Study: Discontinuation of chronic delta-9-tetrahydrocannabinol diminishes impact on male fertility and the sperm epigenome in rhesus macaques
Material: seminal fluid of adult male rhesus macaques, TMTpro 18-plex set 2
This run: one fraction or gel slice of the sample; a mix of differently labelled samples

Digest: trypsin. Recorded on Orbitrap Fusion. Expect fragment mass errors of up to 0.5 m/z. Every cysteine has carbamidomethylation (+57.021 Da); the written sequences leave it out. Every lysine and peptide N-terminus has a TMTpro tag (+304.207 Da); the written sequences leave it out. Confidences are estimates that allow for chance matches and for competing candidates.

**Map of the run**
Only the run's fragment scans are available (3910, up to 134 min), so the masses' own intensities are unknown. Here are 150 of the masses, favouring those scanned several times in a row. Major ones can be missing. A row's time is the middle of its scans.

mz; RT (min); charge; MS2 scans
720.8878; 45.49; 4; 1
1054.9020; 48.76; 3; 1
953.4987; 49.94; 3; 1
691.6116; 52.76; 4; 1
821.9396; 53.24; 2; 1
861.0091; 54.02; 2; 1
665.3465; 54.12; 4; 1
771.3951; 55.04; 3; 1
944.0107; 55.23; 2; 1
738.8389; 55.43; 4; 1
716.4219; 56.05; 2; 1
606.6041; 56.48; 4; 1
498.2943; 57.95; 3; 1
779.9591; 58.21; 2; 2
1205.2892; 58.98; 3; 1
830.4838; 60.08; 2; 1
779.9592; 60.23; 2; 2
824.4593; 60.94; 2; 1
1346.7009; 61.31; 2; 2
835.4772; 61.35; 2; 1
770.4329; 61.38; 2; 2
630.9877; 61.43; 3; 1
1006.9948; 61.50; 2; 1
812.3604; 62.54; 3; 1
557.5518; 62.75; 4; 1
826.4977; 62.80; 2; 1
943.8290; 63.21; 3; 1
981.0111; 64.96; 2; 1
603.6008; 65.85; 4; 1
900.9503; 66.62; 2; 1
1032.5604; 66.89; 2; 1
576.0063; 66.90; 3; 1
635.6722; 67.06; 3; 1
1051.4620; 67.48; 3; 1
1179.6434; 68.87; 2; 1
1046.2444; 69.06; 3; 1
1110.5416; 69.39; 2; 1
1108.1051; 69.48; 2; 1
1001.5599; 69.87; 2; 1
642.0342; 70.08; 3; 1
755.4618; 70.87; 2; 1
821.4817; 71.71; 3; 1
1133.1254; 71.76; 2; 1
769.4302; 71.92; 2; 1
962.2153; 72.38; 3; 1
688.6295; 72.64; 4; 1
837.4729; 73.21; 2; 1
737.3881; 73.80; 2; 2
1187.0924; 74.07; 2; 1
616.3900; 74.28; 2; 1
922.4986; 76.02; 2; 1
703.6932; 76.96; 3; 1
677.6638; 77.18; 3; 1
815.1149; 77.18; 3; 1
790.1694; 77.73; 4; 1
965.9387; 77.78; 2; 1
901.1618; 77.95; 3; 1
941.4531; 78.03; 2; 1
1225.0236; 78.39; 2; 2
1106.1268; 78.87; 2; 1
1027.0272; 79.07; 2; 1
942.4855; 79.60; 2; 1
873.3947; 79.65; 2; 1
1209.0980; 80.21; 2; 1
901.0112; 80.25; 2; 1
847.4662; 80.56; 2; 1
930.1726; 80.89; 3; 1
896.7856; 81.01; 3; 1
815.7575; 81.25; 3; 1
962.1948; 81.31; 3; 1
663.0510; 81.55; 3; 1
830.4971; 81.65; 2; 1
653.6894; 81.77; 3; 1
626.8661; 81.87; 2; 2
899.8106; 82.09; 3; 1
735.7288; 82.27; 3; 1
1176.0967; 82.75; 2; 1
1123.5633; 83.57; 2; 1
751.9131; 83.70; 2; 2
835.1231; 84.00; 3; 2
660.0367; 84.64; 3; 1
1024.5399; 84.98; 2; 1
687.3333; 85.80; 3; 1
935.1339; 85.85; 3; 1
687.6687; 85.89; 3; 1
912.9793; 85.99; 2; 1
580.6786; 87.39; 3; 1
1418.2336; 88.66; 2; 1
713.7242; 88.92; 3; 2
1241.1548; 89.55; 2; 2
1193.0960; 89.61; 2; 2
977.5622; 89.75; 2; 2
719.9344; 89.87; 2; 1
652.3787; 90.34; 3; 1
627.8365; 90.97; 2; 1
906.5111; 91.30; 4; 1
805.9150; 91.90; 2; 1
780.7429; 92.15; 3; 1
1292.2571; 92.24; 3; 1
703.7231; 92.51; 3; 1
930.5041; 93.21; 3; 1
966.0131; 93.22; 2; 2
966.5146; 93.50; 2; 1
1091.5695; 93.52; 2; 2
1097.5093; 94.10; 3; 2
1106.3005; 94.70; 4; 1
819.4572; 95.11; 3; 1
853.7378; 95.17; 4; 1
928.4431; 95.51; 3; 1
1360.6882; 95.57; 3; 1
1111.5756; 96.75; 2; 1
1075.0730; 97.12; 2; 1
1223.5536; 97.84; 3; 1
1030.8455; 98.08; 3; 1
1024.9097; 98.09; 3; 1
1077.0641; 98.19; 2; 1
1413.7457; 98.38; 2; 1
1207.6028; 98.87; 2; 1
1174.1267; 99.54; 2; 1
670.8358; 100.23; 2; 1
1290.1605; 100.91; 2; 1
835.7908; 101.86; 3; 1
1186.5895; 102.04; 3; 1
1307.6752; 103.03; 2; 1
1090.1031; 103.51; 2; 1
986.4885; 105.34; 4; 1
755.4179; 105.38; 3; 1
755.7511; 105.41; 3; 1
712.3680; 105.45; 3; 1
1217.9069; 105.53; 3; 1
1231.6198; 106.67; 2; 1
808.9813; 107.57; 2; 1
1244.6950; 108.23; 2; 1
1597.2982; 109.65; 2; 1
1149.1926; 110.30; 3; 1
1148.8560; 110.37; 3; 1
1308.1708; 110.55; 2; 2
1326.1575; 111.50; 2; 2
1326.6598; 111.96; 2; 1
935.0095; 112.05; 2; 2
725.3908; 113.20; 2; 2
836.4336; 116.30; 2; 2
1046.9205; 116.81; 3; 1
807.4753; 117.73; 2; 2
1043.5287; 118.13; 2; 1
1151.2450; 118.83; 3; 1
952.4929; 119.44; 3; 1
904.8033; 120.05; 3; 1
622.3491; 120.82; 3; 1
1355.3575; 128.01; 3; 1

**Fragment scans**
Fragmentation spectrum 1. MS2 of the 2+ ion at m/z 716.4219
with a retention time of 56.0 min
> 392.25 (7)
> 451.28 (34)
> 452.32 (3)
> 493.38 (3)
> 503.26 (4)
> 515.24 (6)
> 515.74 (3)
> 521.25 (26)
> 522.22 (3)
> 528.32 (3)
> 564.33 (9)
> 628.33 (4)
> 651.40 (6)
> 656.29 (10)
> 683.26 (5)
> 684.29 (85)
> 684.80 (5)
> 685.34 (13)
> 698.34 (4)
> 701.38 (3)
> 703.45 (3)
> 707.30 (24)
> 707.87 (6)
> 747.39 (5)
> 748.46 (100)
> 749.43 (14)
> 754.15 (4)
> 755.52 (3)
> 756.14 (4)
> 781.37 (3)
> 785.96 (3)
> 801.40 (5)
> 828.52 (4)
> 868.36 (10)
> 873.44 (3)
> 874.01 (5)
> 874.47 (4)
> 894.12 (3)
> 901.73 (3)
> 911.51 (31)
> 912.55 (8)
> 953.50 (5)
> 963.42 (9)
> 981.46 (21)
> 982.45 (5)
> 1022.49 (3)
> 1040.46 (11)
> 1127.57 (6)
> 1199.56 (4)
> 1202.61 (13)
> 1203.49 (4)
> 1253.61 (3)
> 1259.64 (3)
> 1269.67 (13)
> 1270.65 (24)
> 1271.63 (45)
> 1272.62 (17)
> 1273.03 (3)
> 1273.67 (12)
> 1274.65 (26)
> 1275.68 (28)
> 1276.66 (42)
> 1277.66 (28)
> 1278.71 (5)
Top hit: SEYPSIK
Certainty: confident
Protein: NPC intracellular cholesterol transporter 2 (NPC2, I0FNJ1)
Explained peaks: b1 at 392.25 | y1 at 451.28 | y1 iso1 at 452.32 | a2 at 493.38 | b2-H2O at 503.26 | b2 at 521.25 | b2 iso1 at 522.22 | y2 at 564.33 | y3 at 651.40 | a3 at 656.29 | b3 at 684.29 | p-H2O²⁺ at 707.30 | y4 at 748.46 | y4 iso1 at 749.43 | b4 at 781.37 | b5 at 868.36 | y5 at 911.51 | y5 iso1 at 912.55 | a6 at 953.50 | b6-H2O at 963.42 | b6 at 981.46 | b6 iso1 at 982.45 | y6-H2O at 1022.49 | y6 at 1040.46

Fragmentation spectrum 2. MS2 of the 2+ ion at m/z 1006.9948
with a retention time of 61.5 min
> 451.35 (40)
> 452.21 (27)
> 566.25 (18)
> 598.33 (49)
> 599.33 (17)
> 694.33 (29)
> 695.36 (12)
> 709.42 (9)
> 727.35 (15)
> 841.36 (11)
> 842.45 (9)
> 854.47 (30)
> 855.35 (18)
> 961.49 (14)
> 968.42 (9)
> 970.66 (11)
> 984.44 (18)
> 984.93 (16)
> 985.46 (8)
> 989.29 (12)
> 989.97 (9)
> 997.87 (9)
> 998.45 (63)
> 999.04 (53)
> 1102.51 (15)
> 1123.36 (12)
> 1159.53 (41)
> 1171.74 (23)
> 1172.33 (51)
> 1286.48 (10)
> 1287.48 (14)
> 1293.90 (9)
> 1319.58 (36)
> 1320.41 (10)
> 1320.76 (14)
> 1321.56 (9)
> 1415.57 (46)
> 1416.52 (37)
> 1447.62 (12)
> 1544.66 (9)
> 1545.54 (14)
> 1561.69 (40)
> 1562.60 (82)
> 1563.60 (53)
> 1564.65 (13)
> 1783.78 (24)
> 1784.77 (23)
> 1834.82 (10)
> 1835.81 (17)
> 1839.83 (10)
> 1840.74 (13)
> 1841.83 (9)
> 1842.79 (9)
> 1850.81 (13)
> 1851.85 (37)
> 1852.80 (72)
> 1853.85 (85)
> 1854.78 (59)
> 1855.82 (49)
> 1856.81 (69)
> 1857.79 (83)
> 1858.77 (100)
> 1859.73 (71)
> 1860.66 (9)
Top hit: FNQCGTCNEFK
Certainty: confident
Protein: Cathepsin Z (CTSZ, G7N4B3)
Explained peaks: y1 at 451.35 | b1 at 452.21 | b2 at 566.25 | y2 at 598.33 | y2 iso1 at 599.33 | b3 at 694.33 | b3 iso1 at 695.36 | y3-H2O at 709.42 | y3 at 727.35 | y4 at 841.36 | b4 at 854.47 | b4 iso1 at 855.35 | y5-NH3 or a6 at 984.44 | p-H2O²⁺ at 997.87 | y6 at 1102.51 | y7 at 1159.53 | b8 at 1286.48 | y8 at 1319.58 | y8 iso1 at 1320.41 | b9 at 1415.57 | b9 iso1 at 1416.52 | y9 at 1447.62 | b10-H2O or y10-NH3 at 1544.66 | b10-NH3 at 1545.54 | y10 at 1561.69 | b10 at 1562.60 | b10 iso1 at 1563.60

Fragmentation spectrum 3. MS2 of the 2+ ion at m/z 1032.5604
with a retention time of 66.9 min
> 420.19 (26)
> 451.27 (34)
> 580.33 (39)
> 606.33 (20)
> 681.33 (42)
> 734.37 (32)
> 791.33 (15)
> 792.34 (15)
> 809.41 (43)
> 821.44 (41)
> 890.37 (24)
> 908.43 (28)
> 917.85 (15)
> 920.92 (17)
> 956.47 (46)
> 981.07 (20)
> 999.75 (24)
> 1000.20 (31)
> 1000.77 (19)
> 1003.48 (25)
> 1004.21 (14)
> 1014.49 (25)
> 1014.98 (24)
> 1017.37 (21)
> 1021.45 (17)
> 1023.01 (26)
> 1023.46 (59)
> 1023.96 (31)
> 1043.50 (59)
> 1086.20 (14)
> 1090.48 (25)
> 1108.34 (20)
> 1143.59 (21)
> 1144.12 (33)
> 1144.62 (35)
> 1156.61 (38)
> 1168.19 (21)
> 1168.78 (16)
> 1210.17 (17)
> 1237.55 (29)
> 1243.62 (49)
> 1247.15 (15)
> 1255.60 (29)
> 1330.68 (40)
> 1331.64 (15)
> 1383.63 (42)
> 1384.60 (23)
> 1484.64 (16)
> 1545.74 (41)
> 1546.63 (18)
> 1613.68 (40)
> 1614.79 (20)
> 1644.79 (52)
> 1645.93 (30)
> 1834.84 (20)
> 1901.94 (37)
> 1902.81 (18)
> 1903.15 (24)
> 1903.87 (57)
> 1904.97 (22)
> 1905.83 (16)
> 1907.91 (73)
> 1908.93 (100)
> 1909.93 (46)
Top hit: DVSQSSLSFQTEK
Certainty: confident
Protein: Semenogelin-2 (SEMG2, Q95196)
Explained peaks: b1 at 420.19 | y1 at 451.27 | y2 at 580.33 | b3 at 606.33 | y3 at 681.33 | b4 at 734.37 | y4-H2O at 791.33 | y4 at 809.41 | b5 at 821.44 | b6-H2O at 890.37 | b6 at 908.43 | y5 at 956.47 | b7-H2O at 1003.48 | b7 at 1021.45 | p-H2O²⁺ at 1023.46 | y6 at 1043.50 | b8-H2O at 1090.48 | y7 at 1156.61 | b9-H2O at 1237.55 | y8 at 1243.62 | b9 at 1255.60 | y9 at 1330.68 | y9 iso1 at 1331.64 | b10 at 1383.63 | b10 iso1 at 1384.60 | b11 at 1484.64 | y11 at 1545.74 | y11 iso1 at 1546.63 | b12 at 1613.68 | b12 iso1 at 1614.79 | y12 at 1644.79 | y12 iso1 at 1645.93

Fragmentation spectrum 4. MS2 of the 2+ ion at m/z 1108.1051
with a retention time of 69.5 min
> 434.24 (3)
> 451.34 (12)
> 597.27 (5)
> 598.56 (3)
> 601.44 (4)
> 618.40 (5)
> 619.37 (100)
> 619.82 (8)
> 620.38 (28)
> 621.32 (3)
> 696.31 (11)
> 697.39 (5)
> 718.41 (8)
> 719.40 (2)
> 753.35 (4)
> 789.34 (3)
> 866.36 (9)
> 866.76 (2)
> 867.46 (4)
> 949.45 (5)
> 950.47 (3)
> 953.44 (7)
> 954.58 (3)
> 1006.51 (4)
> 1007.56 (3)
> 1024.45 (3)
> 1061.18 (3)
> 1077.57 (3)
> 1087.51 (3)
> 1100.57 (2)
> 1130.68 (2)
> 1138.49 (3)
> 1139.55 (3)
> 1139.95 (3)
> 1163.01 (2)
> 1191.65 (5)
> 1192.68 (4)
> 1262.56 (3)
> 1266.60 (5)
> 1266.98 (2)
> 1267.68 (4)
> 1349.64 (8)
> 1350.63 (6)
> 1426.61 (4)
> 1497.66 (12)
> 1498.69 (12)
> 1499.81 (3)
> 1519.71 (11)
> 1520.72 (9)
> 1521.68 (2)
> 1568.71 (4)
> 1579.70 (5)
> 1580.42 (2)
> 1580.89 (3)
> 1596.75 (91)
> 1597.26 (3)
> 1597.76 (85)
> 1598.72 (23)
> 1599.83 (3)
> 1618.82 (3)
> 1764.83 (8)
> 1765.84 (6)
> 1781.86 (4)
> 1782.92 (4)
Top hit: EYVGLSANQCAVPAK
Certainty: confident
Protein: Trefoil factor 3 (TFF3, A0A5F7ZCP7)
Explained peaks: y1 at 451.34 | b2 at 597.27 | y3 at 619.37 | b3 at 696.31 | b3 iso1 at 697.39 | y4 at 718.41 | y4 iso1 at 719.40 | b4 at 753.35 | y5 at 789.34 | b5 at 866.36 | y6 at 949.45 | y6 iso1 at 950.47 | b6 at 953.44 | b6 iso1 at 954.58 | b7-H2O at 1006.51 | b7-H2O iso1 at 1007.56 | b7 at 1024.45 | y7 at 1077.57 | b8 at 1138.49 | b8 iso1 at 1139.55 | y8 at 1191.65 | y8 iso1 at 1192.68 | y9 at 1262.56 | b9 at 1266.60 | y10 at 1349.64 | y10 iso1 at 1350.63 | b10 at 1426.61 | b11 at 1497.66 | b11 iso1 at 1498.69 | y12 at 1519.71 | y12 iso1 at 1520.72 | a12 at 1568.71 | b12-NH3 at 1579.70 | b12 at 1596.75 | y13 at 1618.82 | b14 at 1764.83 | b14 iso1 at 1765.84 | y14 at 1781.86 | y14 iso1 at 1782.92

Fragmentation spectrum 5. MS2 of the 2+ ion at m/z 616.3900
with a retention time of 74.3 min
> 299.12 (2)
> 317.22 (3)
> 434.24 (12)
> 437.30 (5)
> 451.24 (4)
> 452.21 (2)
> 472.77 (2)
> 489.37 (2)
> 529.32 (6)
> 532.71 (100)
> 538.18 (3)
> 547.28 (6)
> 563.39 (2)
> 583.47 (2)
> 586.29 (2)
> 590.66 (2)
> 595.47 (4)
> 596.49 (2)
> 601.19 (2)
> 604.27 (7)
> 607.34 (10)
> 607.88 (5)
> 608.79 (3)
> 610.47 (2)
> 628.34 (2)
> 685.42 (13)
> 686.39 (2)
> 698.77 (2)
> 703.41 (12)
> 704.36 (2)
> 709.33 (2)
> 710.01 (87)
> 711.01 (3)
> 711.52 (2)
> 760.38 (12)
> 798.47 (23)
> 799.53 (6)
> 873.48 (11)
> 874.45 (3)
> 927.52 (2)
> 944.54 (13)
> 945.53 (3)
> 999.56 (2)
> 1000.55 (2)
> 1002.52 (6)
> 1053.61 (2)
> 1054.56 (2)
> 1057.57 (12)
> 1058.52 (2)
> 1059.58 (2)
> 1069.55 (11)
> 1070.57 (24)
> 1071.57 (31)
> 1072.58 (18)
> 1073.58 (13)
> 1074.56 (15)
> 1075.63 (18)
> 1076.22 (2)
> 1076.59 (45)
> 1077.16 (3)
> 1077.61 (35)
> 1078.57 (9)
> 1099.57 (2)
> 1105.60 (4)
Top hit: ELGVGIALR
Certainty: confident
Protein: Fatty acid binding protein 5 (FABP5, F6YIY5)
Explained peaks: b1 at 434.24 | b2 at 547.28 | b3-H2O at 586.29 | b3 at 604.27 | p-H2O²⁺ at 607.34 | y7 at 685.42 | b4 at 703.41 | b4 iso1 at 704.36 | b5 at 760.38 | y8 at 798.47 | y8 iso1 at 799.53 | b6 at 873.48 | b6 iso1 at 874.45 | b7 at 944.54 | b7 iso1 at 945.53 | b8 at 1057.57 | b8 iso1 at 1058.52

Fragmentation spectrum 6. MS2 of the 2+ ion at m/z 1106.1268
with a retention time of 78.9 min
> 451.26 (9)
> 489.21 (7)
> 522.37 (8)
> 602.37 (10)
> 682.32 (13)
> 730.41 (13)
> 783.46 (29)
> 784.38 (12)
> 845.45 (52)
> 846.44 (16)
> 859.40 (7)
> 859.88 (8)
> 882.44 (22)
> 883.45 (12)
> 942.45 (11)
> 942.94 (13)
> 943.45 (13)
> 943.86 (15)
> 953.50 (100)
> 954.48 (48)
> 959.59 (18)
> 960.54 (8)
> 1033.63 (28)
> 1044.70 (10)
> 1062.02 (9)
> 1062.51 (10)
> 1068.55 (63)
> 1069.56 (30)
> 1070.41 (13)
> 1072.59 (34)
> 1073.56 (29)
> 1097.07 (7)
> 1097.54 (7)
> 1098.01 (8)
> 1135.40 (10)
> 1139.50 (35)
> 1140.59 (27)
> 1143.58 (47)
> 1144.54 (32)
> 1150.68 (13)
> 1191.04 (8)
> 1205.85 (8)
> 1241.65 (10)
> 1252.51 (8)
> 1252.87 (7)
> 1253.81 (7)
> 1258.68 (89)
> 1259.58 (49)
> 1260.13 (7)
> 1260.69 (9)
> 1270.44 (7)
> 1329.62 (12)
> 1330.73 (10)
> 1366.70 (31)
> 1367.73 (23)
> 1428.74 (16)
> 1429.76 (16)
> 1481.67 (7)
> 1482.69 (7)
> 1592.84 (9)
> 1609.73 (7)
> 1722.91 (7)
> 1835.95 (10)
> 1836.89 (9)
Top hit: ALLQDNIADAVTCAK
Certainty: probable
Protein: Lysozyme C (LYZ, P30201)
Explained peaks: y1 at 451.26 | b2 at 489.21 | y2 at 522.37 | b3 at 602.37 | y3 at 682.32 | b4 at 730.41 | y4 at 783.46 | y4 iso1 at 784.38 | b5 at 845.45 | b5 iso1 at 846.44 | y5 at 882.44 | y5 iso1 at 883.45 | b6-NH3 at 942.45 | y6 at 953.50 | y6 iso1 at 954.48 | b6 at 959.59 | b6 iso1 at 960.54 | y7 at 1068.55 | y7 iso1 at 1069.56 | b7 at 1072.59 | b7 iso1 at 1073.56 | p-H2O²⁺ at 1097.07 | y8 at 1139.50 | y8 iso1 at 1140.59 | b8 at 1143.58 | b8 iso1 at 1144.54 | b9-NH3 at 1241.65 | y9 at 1252.51 | b9 at 1258.68 | b9 iso1 at 1259.58 | b10 at 1329.62 | b10 iso1 at 1330.73 | y10 at 1366.70 | y10 iso1 at 1367.73 | b11 at 1428.74 | b11 iso1 at 1429.76 | y11 at 1481.67 | y11 iso1 at 1482.69 | y12-NH3 at 1592.84 | y12 at 1609.73 | y13 at 1722.91 | y14 at 1835.95 | y14 iso1 at 1836.89

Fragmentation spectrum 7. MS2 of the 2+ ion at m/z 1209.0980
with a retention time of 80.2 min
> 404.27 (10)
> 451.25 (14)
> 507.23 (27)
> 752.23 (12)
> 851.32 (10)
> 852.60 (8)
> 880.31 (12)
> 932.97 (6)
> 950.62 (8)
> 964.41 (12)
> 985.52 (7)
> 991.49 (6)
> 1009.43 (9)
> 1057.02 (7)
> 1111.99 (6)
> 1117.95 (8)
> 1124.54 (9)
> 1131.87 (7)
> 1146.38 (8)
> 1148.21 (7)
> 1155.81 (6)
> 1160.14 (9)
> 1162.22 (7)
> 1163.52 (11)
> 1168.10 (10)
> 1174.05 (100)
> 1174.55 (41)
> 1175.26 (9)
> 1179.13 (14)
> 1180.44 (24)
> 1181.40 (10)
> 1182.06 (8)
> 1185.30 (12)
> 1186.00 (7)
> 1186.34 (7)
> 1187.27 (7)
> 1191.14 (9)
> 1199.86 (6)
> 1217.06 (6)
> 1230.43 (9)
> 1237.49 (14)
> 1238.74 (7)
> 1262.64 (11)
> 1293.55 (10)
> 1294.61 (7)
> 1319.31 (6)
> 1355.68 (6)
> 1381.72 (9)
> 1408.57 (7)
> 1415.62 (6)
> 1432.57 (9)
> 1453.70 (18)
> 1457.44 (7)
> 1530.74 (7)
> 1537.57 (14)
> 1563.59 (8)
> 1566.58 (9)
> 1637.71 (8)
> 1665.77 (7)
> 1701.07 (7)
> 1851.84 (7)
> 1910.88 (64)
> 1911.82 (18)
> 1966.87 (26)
Top hit: SN[+0.9840]LCALCIGNEQGEDK
Certainty: confident
Protein: Lactotransferrin (LTF, F7BYZ5)
Explained peaks: y1 at 451.25 | b2 at 507.23 | y4 at 752.23 | b5 at 851.32 | y5 at 880.31 | b6 at 964.41 | y6-H2O at 991.49 | y6 at 1009.43 | b7 at 1124.54 | y8-NH3 at 1163.52 | y8 at 1180.44 | y8 iso1 at 1181.40 | b8 at 1237.49 | y9 at 1293.55 | b10 at 1408.57 | y10 at 1453.70 | b11 at 1537.57 | y11 at 1566.58 | b12 at 1665.77 | b14 at 1851.84 | y14 at 1910.88 | y14 iso1 at 1911.82 | b15 at 1966.87

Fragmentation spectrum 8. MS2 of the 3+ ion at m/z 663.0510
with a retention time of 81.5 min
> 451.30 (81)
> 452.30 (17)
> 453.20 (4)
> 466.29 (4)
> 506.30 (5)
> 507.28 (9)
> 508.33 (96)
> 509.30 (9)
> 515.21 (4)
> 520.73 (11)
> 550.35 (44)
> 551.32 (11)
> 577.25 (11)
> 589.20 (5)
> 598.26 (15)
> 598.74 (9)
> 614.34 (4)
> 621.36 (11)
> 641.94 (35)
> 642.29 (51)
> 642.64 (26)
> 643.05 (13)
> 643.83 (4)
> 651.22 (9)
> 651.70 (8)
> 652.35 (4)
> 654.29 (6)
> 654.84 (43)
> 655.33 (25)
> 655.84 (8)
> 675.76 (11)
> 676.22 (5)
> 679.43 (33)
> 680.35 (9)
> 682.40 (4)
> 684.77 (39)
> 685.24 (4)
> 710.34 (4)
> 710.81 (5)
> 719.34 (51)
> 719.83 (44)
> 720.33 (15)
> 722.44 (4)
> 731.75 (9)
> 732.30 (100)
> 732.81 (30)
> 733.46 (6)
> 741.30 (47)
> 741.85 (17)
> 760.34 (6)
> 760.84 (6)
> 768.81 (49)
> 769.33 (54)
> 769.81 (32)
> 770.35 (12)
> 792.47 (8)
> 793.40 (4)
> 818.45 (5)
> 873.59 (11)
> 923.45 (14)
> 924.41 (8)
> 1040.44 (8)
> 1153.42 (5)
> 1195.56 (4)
Top hit: FTELQSGQLEVK
Certainty: confident
Protein: Anosmin-1 (ANOS1, F7E9U7)
Explained peaks: y1 at 451.30 | y2 at 550.35 | y2 iso1 at 551.32 | b8²⁺ at 598.26 | a3 at 654.29 | b9²⁺ at 654.84 | y3 at 679.43 | y3 iso1 at 680.35 | b3 at 682.40 | b10-H2O²⁺ at 710.34 | b10²⁺ at 719.34 | b11²⁺ at 769.33 | y4 at 792.47 | y4 iso1 at 793.40 | b5 at 923.45 | b5 iso1 at 924.41 | b8 at 1195.56

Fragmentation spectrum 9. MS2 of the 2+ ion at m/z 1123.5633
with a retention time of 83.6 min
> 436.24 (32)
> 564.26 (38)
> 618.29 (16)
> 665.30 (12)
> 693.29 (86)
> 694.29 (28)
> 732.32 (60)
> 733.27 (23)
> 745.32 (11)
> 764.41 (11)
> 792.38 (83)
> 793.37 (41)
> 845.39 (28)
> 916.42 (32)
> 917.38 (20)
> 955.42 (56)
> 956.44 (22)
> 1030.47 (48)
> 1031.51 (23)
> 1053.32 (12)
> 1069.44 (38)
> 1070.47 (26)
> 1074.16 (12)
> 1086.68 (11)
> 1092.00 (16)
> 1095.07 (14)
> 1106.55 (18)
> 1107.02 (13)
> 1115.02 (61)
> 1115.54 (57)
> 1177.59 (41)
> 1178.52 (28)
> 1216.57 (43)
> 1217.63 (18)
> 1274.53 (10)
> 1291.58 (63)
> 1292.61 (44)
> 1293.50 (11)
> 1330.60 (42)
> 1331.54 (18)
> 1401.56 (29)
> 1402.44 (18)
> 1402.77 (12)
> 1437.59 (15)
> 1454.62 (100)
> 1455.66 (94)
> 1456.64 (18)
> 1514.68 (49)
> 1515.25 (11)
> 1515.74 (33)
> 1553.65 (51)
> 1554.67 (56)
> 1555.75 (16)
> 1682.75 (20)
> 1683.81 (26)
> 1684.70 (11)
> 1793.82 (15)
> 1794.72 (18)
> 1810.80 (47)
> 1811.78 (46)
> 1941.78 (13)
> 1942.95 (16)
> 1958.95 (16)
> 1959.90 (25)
Top hit: MQEVYNFNAINNSEIR
Certainty: confident
Protein: Leukotriene A(4) hydrolase (LTA4H, I0FLC3)
Explained peaks: b1 at 436.24 | b2 at 564.26 | y5 at 618.29 | a3 at 665.30 | b3 at 693.29 | b3 iso1 at 694.29 | y6 at 732.32 | y6 iso1 at 733.27 | a4 at 764.41 | b4 at 792.38 | b4 iso1 at 793.37 | y7 at 845.39 | y8 at 916.42 | y8 iso1 at 917.38 | b5 at 955.42 | b5 iso1 at 956.44 | y9 at 1030.47 | y9 iso1 at 1031.51 | b6 at 1069.44 | b6 iso1 at 1070.47 | p-NH3²⁺ at 1115.54 | y10 at 1177.59 | y10 iso1 at 1178.52 | b7 at 1216.57 | b7 iso1 at 1217.63 | y11-NH3 at 1274.53 | y11 at 1291.58 | y11 iso1 at 1292.61 | b8 at 1330.60 | b8 iso1 at 1331.54 | b9 at 1401.56 | b9 iso1 at 1402.44 | y12-NH3 at 1437.59 | y12 at 1454.62 | y12 iso1 at 1455.66 | b10 at 1514.68 | y13 at 1553.65 | y13 iso1 at 1554.67 | y14 at 1682.75 | y15-NH3 at 1793.82 | y15-NH3 iso1 at 1794.72 | y15 at 1810.80 | y15 iso1 at 1811.78 | b14-NH3 at 1941.78 | b14-NH3 iso1 at 1942.95 | b14 at 1958.95

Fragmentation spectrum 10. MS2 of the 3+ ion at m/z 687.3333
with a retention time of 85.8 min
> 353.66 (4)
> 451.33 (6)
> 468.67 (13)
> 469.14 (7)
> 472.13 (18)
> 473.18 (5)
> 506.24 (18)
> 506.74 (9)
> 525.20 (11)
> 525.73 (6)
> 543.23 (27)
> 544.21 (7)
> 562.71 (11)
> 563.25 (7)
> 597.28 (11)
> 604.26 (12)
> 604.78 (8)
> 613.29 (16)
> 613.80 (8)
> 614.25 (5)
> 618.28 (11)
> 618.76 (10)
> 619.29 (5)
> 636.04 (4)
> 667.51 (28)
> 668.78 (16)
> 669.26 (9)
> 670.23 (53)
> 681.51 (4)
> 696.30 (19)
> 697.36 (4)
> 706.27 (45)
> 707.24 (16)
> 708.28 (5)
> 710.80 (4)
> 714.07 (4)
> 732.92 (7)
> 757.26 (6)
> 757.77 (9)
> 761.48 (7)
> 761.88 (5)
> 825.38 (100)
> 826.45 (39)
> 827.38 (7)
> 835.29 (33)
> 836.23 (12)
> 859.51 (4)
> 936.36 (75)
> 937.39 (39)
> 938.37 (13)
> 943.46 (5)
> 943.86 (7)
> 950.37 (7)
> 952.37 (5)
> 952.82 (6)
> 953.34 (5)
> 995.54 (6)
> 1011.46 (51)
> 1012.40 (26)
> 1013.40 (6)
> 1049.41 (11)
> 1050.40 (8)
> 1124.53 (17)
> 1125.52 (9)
Top hit: YEVEWITEYACHR
Certainty: confident
Protein: Cation-independent mannose-6-phosphate receptor (IGF2R, F6RDI1)
Explained peaks: y5²⁺ at 353.66 | y7²⁺ at 468.67 | y3 at 472.13 | y3 iso1 at 473.18 | b5²⁺ at 506.24 | y8²⁺ or y4-H2O at 525.20 | y4 at 543.23 | y4 iso1 at 544.21 | b6²⁺ at 562.71 | b2 at 597.28 | b7-H2O²⁺ at 604.26 | b7²⁺ at 613.29 | y9²⁺ at 618.28 | b8-H2O²⁺ at 668.78 | b3 at 696.30 | b3 iso1 at 697.36 | y5 at 706.27 | y5 iso1 at 707.24 | b4 at 825.38 | b4 iso1 at 826.45 | y6 at 835.29 | y6 iso1 at 836.23 | y7 at 936.36 | y7 iso1 at 937.39 | b12²⁺ at 943.46 | b5 at 1011.46 | b5 iso1 at 1012.40 | y8 at 1049.41 | y8 iso1 at 1050.40 | b6 at 1124.53 | b6 iso1 at 1125.52

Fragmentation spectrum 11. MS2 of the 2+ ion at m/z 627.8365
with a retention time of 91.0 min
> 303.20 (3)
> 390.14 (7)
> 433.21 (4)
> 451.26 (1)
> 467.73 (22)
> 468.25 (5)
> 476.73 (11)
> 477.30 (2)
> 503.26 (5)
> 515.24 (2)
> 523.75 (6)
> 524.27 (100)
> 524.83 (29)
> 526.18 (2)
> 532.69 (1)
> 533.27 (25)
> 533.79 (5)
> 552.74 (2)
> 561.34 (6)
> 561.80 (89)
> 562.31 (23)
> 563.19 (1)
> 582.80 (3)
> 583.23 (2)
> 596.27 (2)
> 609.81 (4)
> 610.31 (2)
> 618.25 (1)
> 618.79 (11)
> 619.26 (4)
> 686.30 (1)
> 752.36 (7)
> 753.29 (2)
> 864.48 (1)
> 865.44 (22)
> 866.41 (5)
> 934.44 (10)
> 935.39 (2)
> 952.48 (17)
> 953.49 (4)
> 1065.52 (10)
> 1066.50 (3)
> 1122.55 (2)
Top hit: DGFQLSLGN
Certainty: confident
Protein: Serpin family A member 5 (SERPINA5, A0A5F8AF89)
Explained peaks: y3 at 303.20 | y4 at 390.14 | b2 at 477.30 | y5 at 503.26 | a3 at 596.27 | p-H2O²⁺ at 618.79 | b4 at 752.36 | b4 iso1 at 753.29 | b5 at 865.44 | b5 iso1 at 866.41 | b6-H2O at 934.44 | b6 at 952.48 | b6 iso1 at 953.49 | b7 at 1065.52 | b7 iso1 at 1066.50 | b8 at 1122.55

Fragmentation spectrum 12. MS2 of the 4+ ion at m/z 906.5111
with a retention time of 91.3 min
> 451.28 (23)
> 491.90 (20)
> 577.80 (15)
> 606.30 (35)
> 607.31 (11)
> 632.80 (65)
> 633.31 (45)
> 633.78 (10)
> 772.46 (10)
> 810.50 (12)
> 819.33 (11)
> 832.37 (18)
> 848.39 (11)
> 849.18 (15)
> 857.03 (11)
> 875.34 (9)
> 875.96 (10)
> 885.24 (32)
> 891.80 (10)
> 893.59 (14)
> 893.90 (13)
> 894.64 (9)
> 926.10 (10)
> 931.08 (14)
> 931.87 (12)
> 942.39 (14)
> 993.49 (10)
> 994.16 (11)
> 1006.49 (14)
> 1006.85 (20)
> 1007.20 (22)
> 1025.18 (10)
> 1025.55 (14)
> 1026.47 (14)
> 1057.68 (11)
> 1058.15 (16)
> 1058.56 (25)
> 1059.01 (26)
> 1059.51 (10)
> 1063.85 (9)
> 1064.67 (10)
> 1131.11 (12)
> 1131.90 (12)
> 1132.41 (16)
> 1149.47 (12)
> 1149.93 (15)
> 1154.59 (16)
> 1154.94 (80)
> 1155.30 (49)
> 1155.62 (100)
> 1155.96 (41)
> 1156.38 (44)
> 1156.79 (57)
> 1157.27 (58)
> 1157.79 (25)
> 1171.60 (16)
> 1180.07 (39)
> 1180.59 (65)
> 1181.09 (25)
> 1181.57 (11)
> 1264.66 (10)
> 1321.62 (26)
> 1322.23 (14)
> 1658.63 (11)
Top hit: EGDILKPEEETTEFLEGDKVK
Certainty: confident
Protein: Thioredoxin domain-containing protein 2 (TXNDC2, A0A5F8A4P9)
Explained peaks: y1 at 451.28 | y3²⁺ at 491.90 | y5²⁺ at 577.80 | b3 at 606.30 | b3 iso1 at 607.31 | b6²⁺ at 632.80 | y8²⁺ at 772.46 | b9²⁺ at 810.50 | b5 at 832.37 | b10²⁺ at 875.34 | y18³⁺ at 1006.85 | y5 at 1154.94 | y15²⁺ at 1180.59 | b6 at 1264.66 | b18²⁺ at 1321.62

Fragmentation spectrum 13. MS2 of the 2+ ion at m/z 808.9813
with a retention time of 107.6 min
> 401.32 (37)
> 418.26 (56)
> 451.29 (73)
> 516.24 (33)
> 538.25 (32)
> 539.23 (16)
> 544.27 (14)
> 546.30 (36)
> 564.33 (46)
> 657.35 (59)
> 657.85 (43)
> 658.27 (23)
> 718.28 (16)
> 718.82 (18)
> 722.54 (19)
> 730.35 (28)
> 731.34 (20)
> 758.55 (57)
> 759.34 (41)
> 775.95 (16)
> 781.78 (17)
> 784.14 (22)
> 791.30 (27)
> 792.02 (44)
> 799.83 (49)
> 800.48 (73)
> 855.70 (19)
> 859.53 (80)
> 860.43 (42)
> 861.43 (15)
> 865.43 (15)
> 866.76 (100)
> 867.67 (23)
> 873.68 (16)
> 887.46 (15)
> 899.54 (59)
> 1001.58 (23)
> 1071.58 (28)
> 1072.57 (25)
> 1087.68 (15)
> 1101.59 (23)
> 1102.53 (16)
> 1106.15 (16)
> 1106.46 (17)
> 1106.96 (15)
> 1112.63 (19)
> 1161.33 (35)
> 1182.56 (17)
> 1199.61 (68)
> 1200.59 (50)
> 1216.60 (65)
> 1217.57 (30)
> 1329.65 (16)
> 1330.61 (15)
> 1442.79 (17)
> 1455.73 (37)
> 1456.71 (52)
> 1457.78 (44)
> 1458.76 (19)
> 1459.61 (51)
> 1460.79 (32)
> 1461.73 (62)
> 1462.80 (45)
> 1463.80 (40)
Top hit: IQAIELEDLLR
Certainty: confident
Protein: Biglycan (BGN, F7ESZ3)
Explained peaks: y3 at 401.32 | b1 at 418.26 | y4 at 516.24 | b2 at 546.30 | b4 at 730.35 | y6 at 758.55 | p-H2O²⁺ at 799.83 | b5 at 859.53 | b5 iso1 at 860.43 | y7 at 887.46 | y9 at 1071.58 | b7 at 1101.59 | b7 iso1 at 1102.53 | y10-NH3 at 1182.56 | y10 at 1199.61 | y10 iso1 at 1200.59 | b8 at 1216.60 | b8 iso1 at 1217.57 | b9 at 1329.65 | b9 iso1 at 1330.61 | b10 at 1442.79

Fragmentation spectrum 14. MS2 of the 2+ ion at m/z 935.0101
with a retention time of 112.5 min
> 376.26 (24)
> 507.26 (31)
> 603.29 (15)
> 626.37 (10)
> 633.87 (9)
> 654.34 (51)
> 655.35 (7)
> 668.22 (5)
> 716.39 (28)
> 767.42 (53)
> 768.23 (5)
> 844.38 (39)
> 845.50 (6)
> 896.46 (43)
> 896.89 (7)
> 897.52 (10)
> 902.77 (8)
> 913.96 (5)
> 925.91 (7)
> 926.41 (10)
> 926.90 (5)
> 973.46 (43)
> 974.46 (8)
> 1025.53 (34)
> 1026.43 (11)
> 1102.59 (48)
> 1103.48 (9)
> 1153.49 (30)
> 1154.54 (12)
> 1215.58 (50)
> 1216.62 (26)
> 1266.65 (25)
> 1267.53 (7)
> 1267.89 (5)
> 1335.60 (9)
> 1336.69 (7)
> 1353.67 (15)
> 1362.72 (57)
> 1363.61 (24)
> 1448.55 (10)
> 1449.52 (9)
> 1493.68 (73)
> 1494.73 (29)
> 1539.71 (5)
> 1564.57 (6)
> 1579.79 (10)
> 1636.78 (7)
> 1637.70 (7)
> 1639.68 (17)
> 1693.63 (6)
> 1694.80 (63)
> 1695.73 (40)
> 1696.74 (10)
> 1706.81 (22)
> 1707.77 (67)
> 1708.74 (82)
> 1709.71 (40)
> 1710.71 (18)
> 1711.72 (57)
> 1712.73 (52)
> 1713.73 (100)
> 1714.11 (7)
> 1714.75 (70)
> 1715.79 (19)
Top hit: AMFIEEQLSLLDR
Certainty: confident
Protein: Serpin family A member 3 (SERPINA3, F6SL92)
Explained peaks: b1 at 376.26 | b2 at 507.26 | y5 at 603.29 | a3 at 626.37 | b3 at 654.34 | b3 iso1 at 655.35 | y6 at 716.39 | b4 at 767.42 | b4 iso1 at 768.23 | y7 at 844.38 | y7 iso1 at 845.50 | b5 at 896.46 | p-H2O²⁺ at 925.91 | y8 at 973.46 | y8 iso1 at 974.46 | b6 at 1025.53 | b6 iso1 at 1026.43 | y9 at 1102.59 | y9 iso1 at 1103.48 | b7 at 1153.49 | b7 iso1 at 1154.54 | y10 at 1215.58 | y10 iso1 at 1216.62 | b8 at 1266.65 | b8 iso1 at 1267.53 | b9-H2O at 1335.60 | b9 at 1353.67 | y11 at 1362.72 | y11 iso1 at 1363.61 | y12 at 1493.68 | y12 iso1 at 1494.73 | b11 at 1579.79 | b12 at 1694.80 | b12 iso1 at 1695.73

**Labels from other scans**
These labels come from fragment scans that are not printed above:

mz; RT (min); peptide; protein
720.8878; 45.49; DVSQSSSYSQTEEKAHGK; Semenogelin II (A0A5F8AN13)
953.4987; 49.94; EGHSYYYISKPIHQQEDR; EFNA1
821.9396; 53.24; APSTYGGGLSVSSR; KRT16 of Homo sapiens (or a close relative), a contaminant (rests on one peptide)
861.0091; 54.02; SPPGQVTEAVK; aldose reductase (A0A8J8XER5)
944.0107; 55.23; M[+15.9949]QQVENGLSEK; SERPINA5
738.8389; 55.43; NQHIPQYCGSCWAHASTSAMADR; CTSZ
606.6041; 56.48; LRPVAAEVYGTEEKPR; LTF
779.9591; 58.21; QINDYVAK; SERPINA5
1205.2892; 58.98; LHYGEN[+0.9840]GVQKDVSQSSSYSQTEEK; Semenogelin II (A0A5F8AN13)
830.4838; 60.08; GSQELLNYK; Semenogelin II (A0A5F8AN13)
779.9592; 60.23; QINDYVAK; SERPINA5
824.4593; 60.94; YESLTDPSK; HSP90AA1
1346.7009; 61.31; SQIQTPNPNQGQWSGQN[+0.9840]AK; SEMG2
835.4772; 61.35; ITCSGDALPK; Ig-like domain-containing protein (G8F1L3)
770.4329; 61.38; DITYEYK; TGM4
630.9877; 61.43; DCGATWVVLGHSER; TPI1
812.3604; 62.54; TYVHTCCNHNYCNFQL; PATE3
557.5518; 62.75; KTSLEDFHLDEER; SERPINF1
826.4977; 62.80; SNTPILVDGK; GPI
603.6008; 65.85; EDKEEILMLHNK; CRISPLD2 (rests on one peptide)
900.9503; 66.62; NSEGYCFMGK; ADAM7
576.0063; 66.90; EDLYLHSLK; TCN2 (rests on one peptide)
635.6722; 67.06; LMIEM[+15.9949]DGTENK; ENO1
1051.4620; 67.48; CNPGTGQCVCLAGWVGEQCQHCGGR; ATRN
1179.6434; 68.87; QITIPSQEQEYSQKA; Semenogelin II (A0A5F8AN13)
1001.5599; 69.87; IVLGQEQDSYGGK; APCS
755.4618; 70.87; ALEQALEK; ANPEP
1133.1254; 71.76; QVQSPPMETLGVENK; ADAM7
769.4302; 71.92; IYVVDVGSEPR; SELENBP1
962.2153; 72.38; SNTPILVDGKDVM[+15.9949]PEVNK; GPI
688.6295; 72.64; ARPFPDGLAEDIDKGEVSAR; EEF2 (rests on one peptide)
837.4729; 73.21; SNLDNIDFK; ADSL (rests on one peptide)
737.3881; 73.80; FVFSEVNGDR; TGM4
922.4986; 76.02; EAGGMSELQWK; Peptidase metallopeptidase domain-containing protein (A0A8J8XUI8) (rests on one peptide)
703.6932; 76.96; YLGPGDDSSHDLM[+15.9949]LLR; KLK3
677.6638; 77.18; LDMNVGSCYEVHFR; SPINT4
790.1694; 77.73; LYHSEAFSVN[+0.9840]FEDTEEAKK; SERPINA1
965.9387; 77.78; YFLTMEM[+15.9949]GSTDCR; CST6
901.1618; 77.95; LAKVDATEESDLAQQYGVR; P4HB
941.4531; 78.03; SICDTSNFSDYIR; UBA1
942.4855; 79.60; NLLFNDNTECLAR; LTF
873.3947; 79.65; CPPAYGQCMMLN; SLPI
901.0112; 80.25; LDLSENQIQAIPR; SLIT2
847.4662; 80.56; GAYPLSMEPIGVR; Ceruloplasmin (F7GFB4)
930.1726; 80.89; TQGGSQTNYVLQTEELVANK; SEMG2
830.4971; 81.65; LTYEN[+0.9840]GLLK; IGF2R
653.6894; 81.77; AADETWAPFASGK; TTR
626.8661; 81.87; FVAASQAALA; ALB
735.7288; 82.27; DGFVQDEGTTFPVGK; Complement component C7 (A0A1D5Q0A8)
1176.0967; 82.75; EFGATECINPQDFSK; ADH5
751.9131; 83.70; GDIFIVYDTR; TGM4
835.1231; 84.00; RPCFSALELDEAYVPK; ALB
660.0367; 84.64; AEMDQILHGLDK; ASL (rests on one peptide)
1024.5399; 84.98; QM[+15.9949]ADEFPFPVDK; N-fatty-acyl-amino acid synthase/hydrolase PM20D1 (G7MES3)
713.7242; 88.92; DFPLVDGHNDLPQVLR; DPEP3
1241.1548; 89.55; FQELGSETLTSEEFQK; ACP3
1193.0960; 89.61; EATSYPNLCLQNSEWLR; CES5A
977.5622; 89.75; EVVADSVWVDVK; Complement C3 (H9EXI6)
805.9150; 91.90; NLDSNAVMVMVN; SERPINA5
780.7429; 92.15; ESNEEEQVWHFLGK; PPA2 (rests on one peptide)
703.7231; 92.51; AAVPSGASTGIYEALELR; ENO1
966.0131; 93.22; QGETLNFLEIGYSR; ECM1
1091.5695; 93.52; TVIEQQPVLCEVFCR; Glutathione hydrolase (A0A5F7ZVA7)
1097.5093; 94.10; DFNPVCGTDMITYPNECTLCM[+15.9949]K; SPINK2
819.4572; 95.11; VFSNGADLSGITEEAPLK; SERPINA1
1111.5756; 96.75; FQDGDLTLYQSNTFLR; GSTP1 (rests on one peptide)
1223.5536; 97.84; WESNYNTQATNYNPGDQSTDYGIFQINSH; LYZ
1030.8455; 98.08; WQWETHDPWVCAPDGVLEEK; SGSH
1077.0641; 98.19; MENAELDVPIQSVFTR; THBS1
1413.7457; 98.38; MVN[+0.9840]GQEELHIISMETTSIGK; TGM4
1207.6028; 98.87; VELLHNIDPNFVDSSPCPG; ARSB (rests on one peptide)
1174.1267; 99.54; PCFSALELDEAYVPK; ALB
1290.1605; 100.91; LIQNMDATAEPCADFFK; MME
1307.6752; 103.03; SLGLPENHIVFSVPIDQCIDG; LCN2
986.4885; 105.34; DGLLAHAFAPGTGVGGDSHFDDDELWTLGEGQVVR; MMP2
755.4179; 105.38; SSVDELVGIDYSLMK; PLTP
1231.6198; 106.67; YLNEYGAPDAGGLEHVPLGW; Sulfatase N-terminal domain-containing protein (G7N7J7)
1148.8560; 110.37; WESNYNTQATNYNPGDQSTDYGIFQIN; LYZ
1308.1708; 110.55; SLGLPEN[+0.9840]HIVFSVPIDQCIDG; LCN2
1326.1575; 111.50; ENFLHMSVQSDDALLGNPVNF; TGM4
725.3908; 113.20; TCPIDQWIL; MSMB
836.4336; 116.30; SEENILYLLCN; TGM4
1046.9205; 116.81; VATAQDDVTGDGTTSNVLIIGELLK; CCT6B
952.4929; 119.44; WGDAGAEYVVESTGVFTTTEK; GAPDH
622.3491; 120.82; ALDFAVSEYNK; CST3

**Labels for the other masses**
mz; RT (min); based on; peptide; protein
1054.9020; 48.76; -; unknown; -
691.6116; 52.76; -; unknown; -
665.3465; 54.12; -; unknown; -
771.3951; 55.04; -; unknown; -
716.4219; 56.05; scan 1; SEYPSIK; NPC2
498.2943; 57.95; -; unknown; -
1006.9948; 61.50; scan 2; FNQCGTCNEFK; CTSZ
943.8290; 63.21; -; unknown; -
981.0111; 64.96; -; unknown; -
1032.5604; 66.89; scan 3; DVSQSSLSFQTEK; SEMG2
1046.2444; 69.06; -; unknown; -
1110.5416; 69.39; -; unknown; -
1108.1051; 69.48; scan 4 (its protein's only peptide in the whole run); EYVGLSANQCAVPAK; TFF3 (rests on one peptide)
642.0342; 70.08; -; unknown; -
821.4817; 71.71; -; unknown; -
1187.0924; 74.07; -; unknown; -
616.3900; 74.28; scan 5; ELGVGIALR; FABP5
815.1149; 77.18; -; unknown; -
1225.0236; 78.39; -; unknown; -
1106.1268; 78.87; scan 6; ALLQDNIADAVTCAK; LYZ
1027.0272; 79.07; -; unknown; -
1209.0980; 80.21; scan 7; SN[+0.9840]LCALCIGNEQGEDK; LTF
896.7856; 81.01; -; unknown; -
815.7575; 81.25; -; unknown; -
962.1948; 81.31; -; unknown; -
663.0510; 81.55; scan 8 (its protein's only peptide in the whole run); FTELQSGQLEVK; ANOS1 (rests on one peptide)
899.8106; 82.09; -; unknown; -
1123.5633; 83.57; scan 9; MQEVYNFNAINNSEIR; LTA4H
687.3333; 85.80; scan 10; YEVEWITEYACHR; IGF2R
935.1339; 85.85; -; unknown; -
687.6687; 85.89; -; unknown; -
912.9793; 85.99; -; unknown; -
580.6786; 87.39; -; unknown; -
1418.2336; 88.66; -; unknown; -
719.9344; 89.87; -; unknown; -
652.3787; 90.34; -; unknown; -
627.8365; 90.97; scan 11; DGFQLSLGN; SERPINA5
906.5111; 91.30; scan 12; EGDILKPEEETTEFLEGDKVK; TXNDC2
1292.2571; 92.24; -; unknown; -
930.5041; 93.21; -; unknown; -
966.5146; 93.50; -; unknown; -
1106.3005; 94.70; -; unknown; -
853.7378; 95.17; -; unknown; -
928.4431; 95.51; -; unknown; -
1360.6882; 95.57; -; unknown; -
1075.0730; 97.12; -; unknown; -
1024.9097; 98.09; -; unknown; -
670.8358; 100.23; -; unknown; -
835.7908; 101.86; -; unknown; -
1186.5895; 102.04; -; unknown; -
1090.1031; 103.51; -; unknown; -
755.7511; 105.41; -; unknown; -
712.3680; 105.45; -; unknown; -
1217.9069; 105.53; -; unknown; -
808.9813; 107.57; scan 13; IQAIELEDLLR; BGN
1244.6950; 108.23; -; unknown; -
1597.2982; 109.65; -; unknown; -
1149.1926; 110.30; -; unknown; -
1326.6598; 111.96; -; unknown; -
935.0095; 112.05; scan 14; AMFIEEQLSLLDR; SERPINA3
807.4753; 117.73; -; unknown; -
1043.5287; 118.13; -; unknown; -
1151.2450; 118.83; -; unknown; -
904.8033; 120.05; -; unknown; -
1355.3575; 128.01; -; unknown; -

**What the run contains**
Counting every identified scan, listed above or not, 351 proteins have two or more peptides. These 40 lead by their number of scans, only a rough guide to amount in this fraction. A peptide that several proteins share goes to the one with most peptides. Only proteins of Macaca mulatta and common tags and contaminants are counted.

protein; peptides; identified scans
Protein-glutamine gamma-glutamyltransferase 4 (TGM4, A0A5F8AHV0); 56; 197
Albumin (ALB, Q28522); 69; 172
Semenogelin II (A0A5F8AN13); 55; 98
Extracellular matrix protein 1 (ECM1, A0A5K1UPK1); 23; 44
Serpin family A member 5 (SERPINA5, A0A5F8AF89); 19; 43
Serpin family A member 3 (SERPINA3, F6SL92); 15; 43
Prostaglandin-H2 D-isomerase (PTGDS, F7EEW0); 13; 43
Lactotransferrin (LTF, F7BYZ5); 23; 42
Complement C3 (C3, H9EXI6); 21; 29
Alpha-1-antitrypsin (SERPINA1, F6U0C8); 15; 28
Glutathione hydrolase (LOC700936, A0A5F7ZVA7); 12; 27
Semenogelin-2 (SEMG2, Q95196); 21; 26
Prostate-specific antigen (KLK3, P33619); 9; 26
Ig-like domain-containing protein (F7HL06); 15; 25
Lipocalin 2 (LCN2, H9H4D4); 15; 25
WAP four-disulfide core domain protein 5 (SLPI, A0A5F7ZQ54); 15; 25
Serotransferrin (TF, F7DHR8); 21; 24
Cystatin-C (CST3, O19092); 10; 22
acid phosphatase (ACP3, F7FVP6); 10; 22
Clusterin (CLU, A0A5F7ZJ02); 9; 21
IGHG1*03 (IGHG1, A0AA48P936); 5; 21
Complement factor H (CFH, H9H3P6); 15; 18
Cation-independent mannose-6-phosphate receptor (IGF2R, F6RDI1); 16; 17
NPC intracellular cholesterol transporter 2 (NPC2, I0FNJ1); 8; 17
Complement C4-B preproprotein (C4B, H9YW54); 15; 16
Ig-like domain-containing protein (F7GMK4); 8; 15
Keratin, type I cytoskeletal 10 (KRT10, P13645, Homo sapiens), a common contaminant; 11; 14
Lactoperoxidase (EGK_08576, G7NHR9); 9; 14
Hemopexin (EGK_06541, G7NE15); 9; 14
Keratin, type II cytoskeletal 1 (KRT1, P04264, Homo sapiens), a common contaminant; 12; 13
Heat shock protein 90 alpha family class A member 1 (HSP90AA1, A0A5F8ARZ4); 12; 13
Polymeric immunoglobulin receptor (PIGR, F6WY82); 10; 13
Cystatin E/M (CST6, A0A5F8AIP9); 5; 13
Keratin, type I cytoskeletal 9 (KRT9, P35527, Homo sapiens), a common contaminant; 11; 12
Keratin, type II cytoskeletal 2 epidermal (KRT2, P35908, Homo sapiens), a common contaminant; 11; 12
Thrombospondin-1 (THBS1, F6WIY2); 11; 12
Phosphoglycerate kinase (PGK2, F7H0D2); 8; 12
Ribonuclease T2 (RNASET2, F7ASF6); 5; 12
Aminopeptidase (ANPEP, F6VKN1); 11; 11
Keratin, type I cytoskeletal 14 (KRT15, F7H312); 11; 11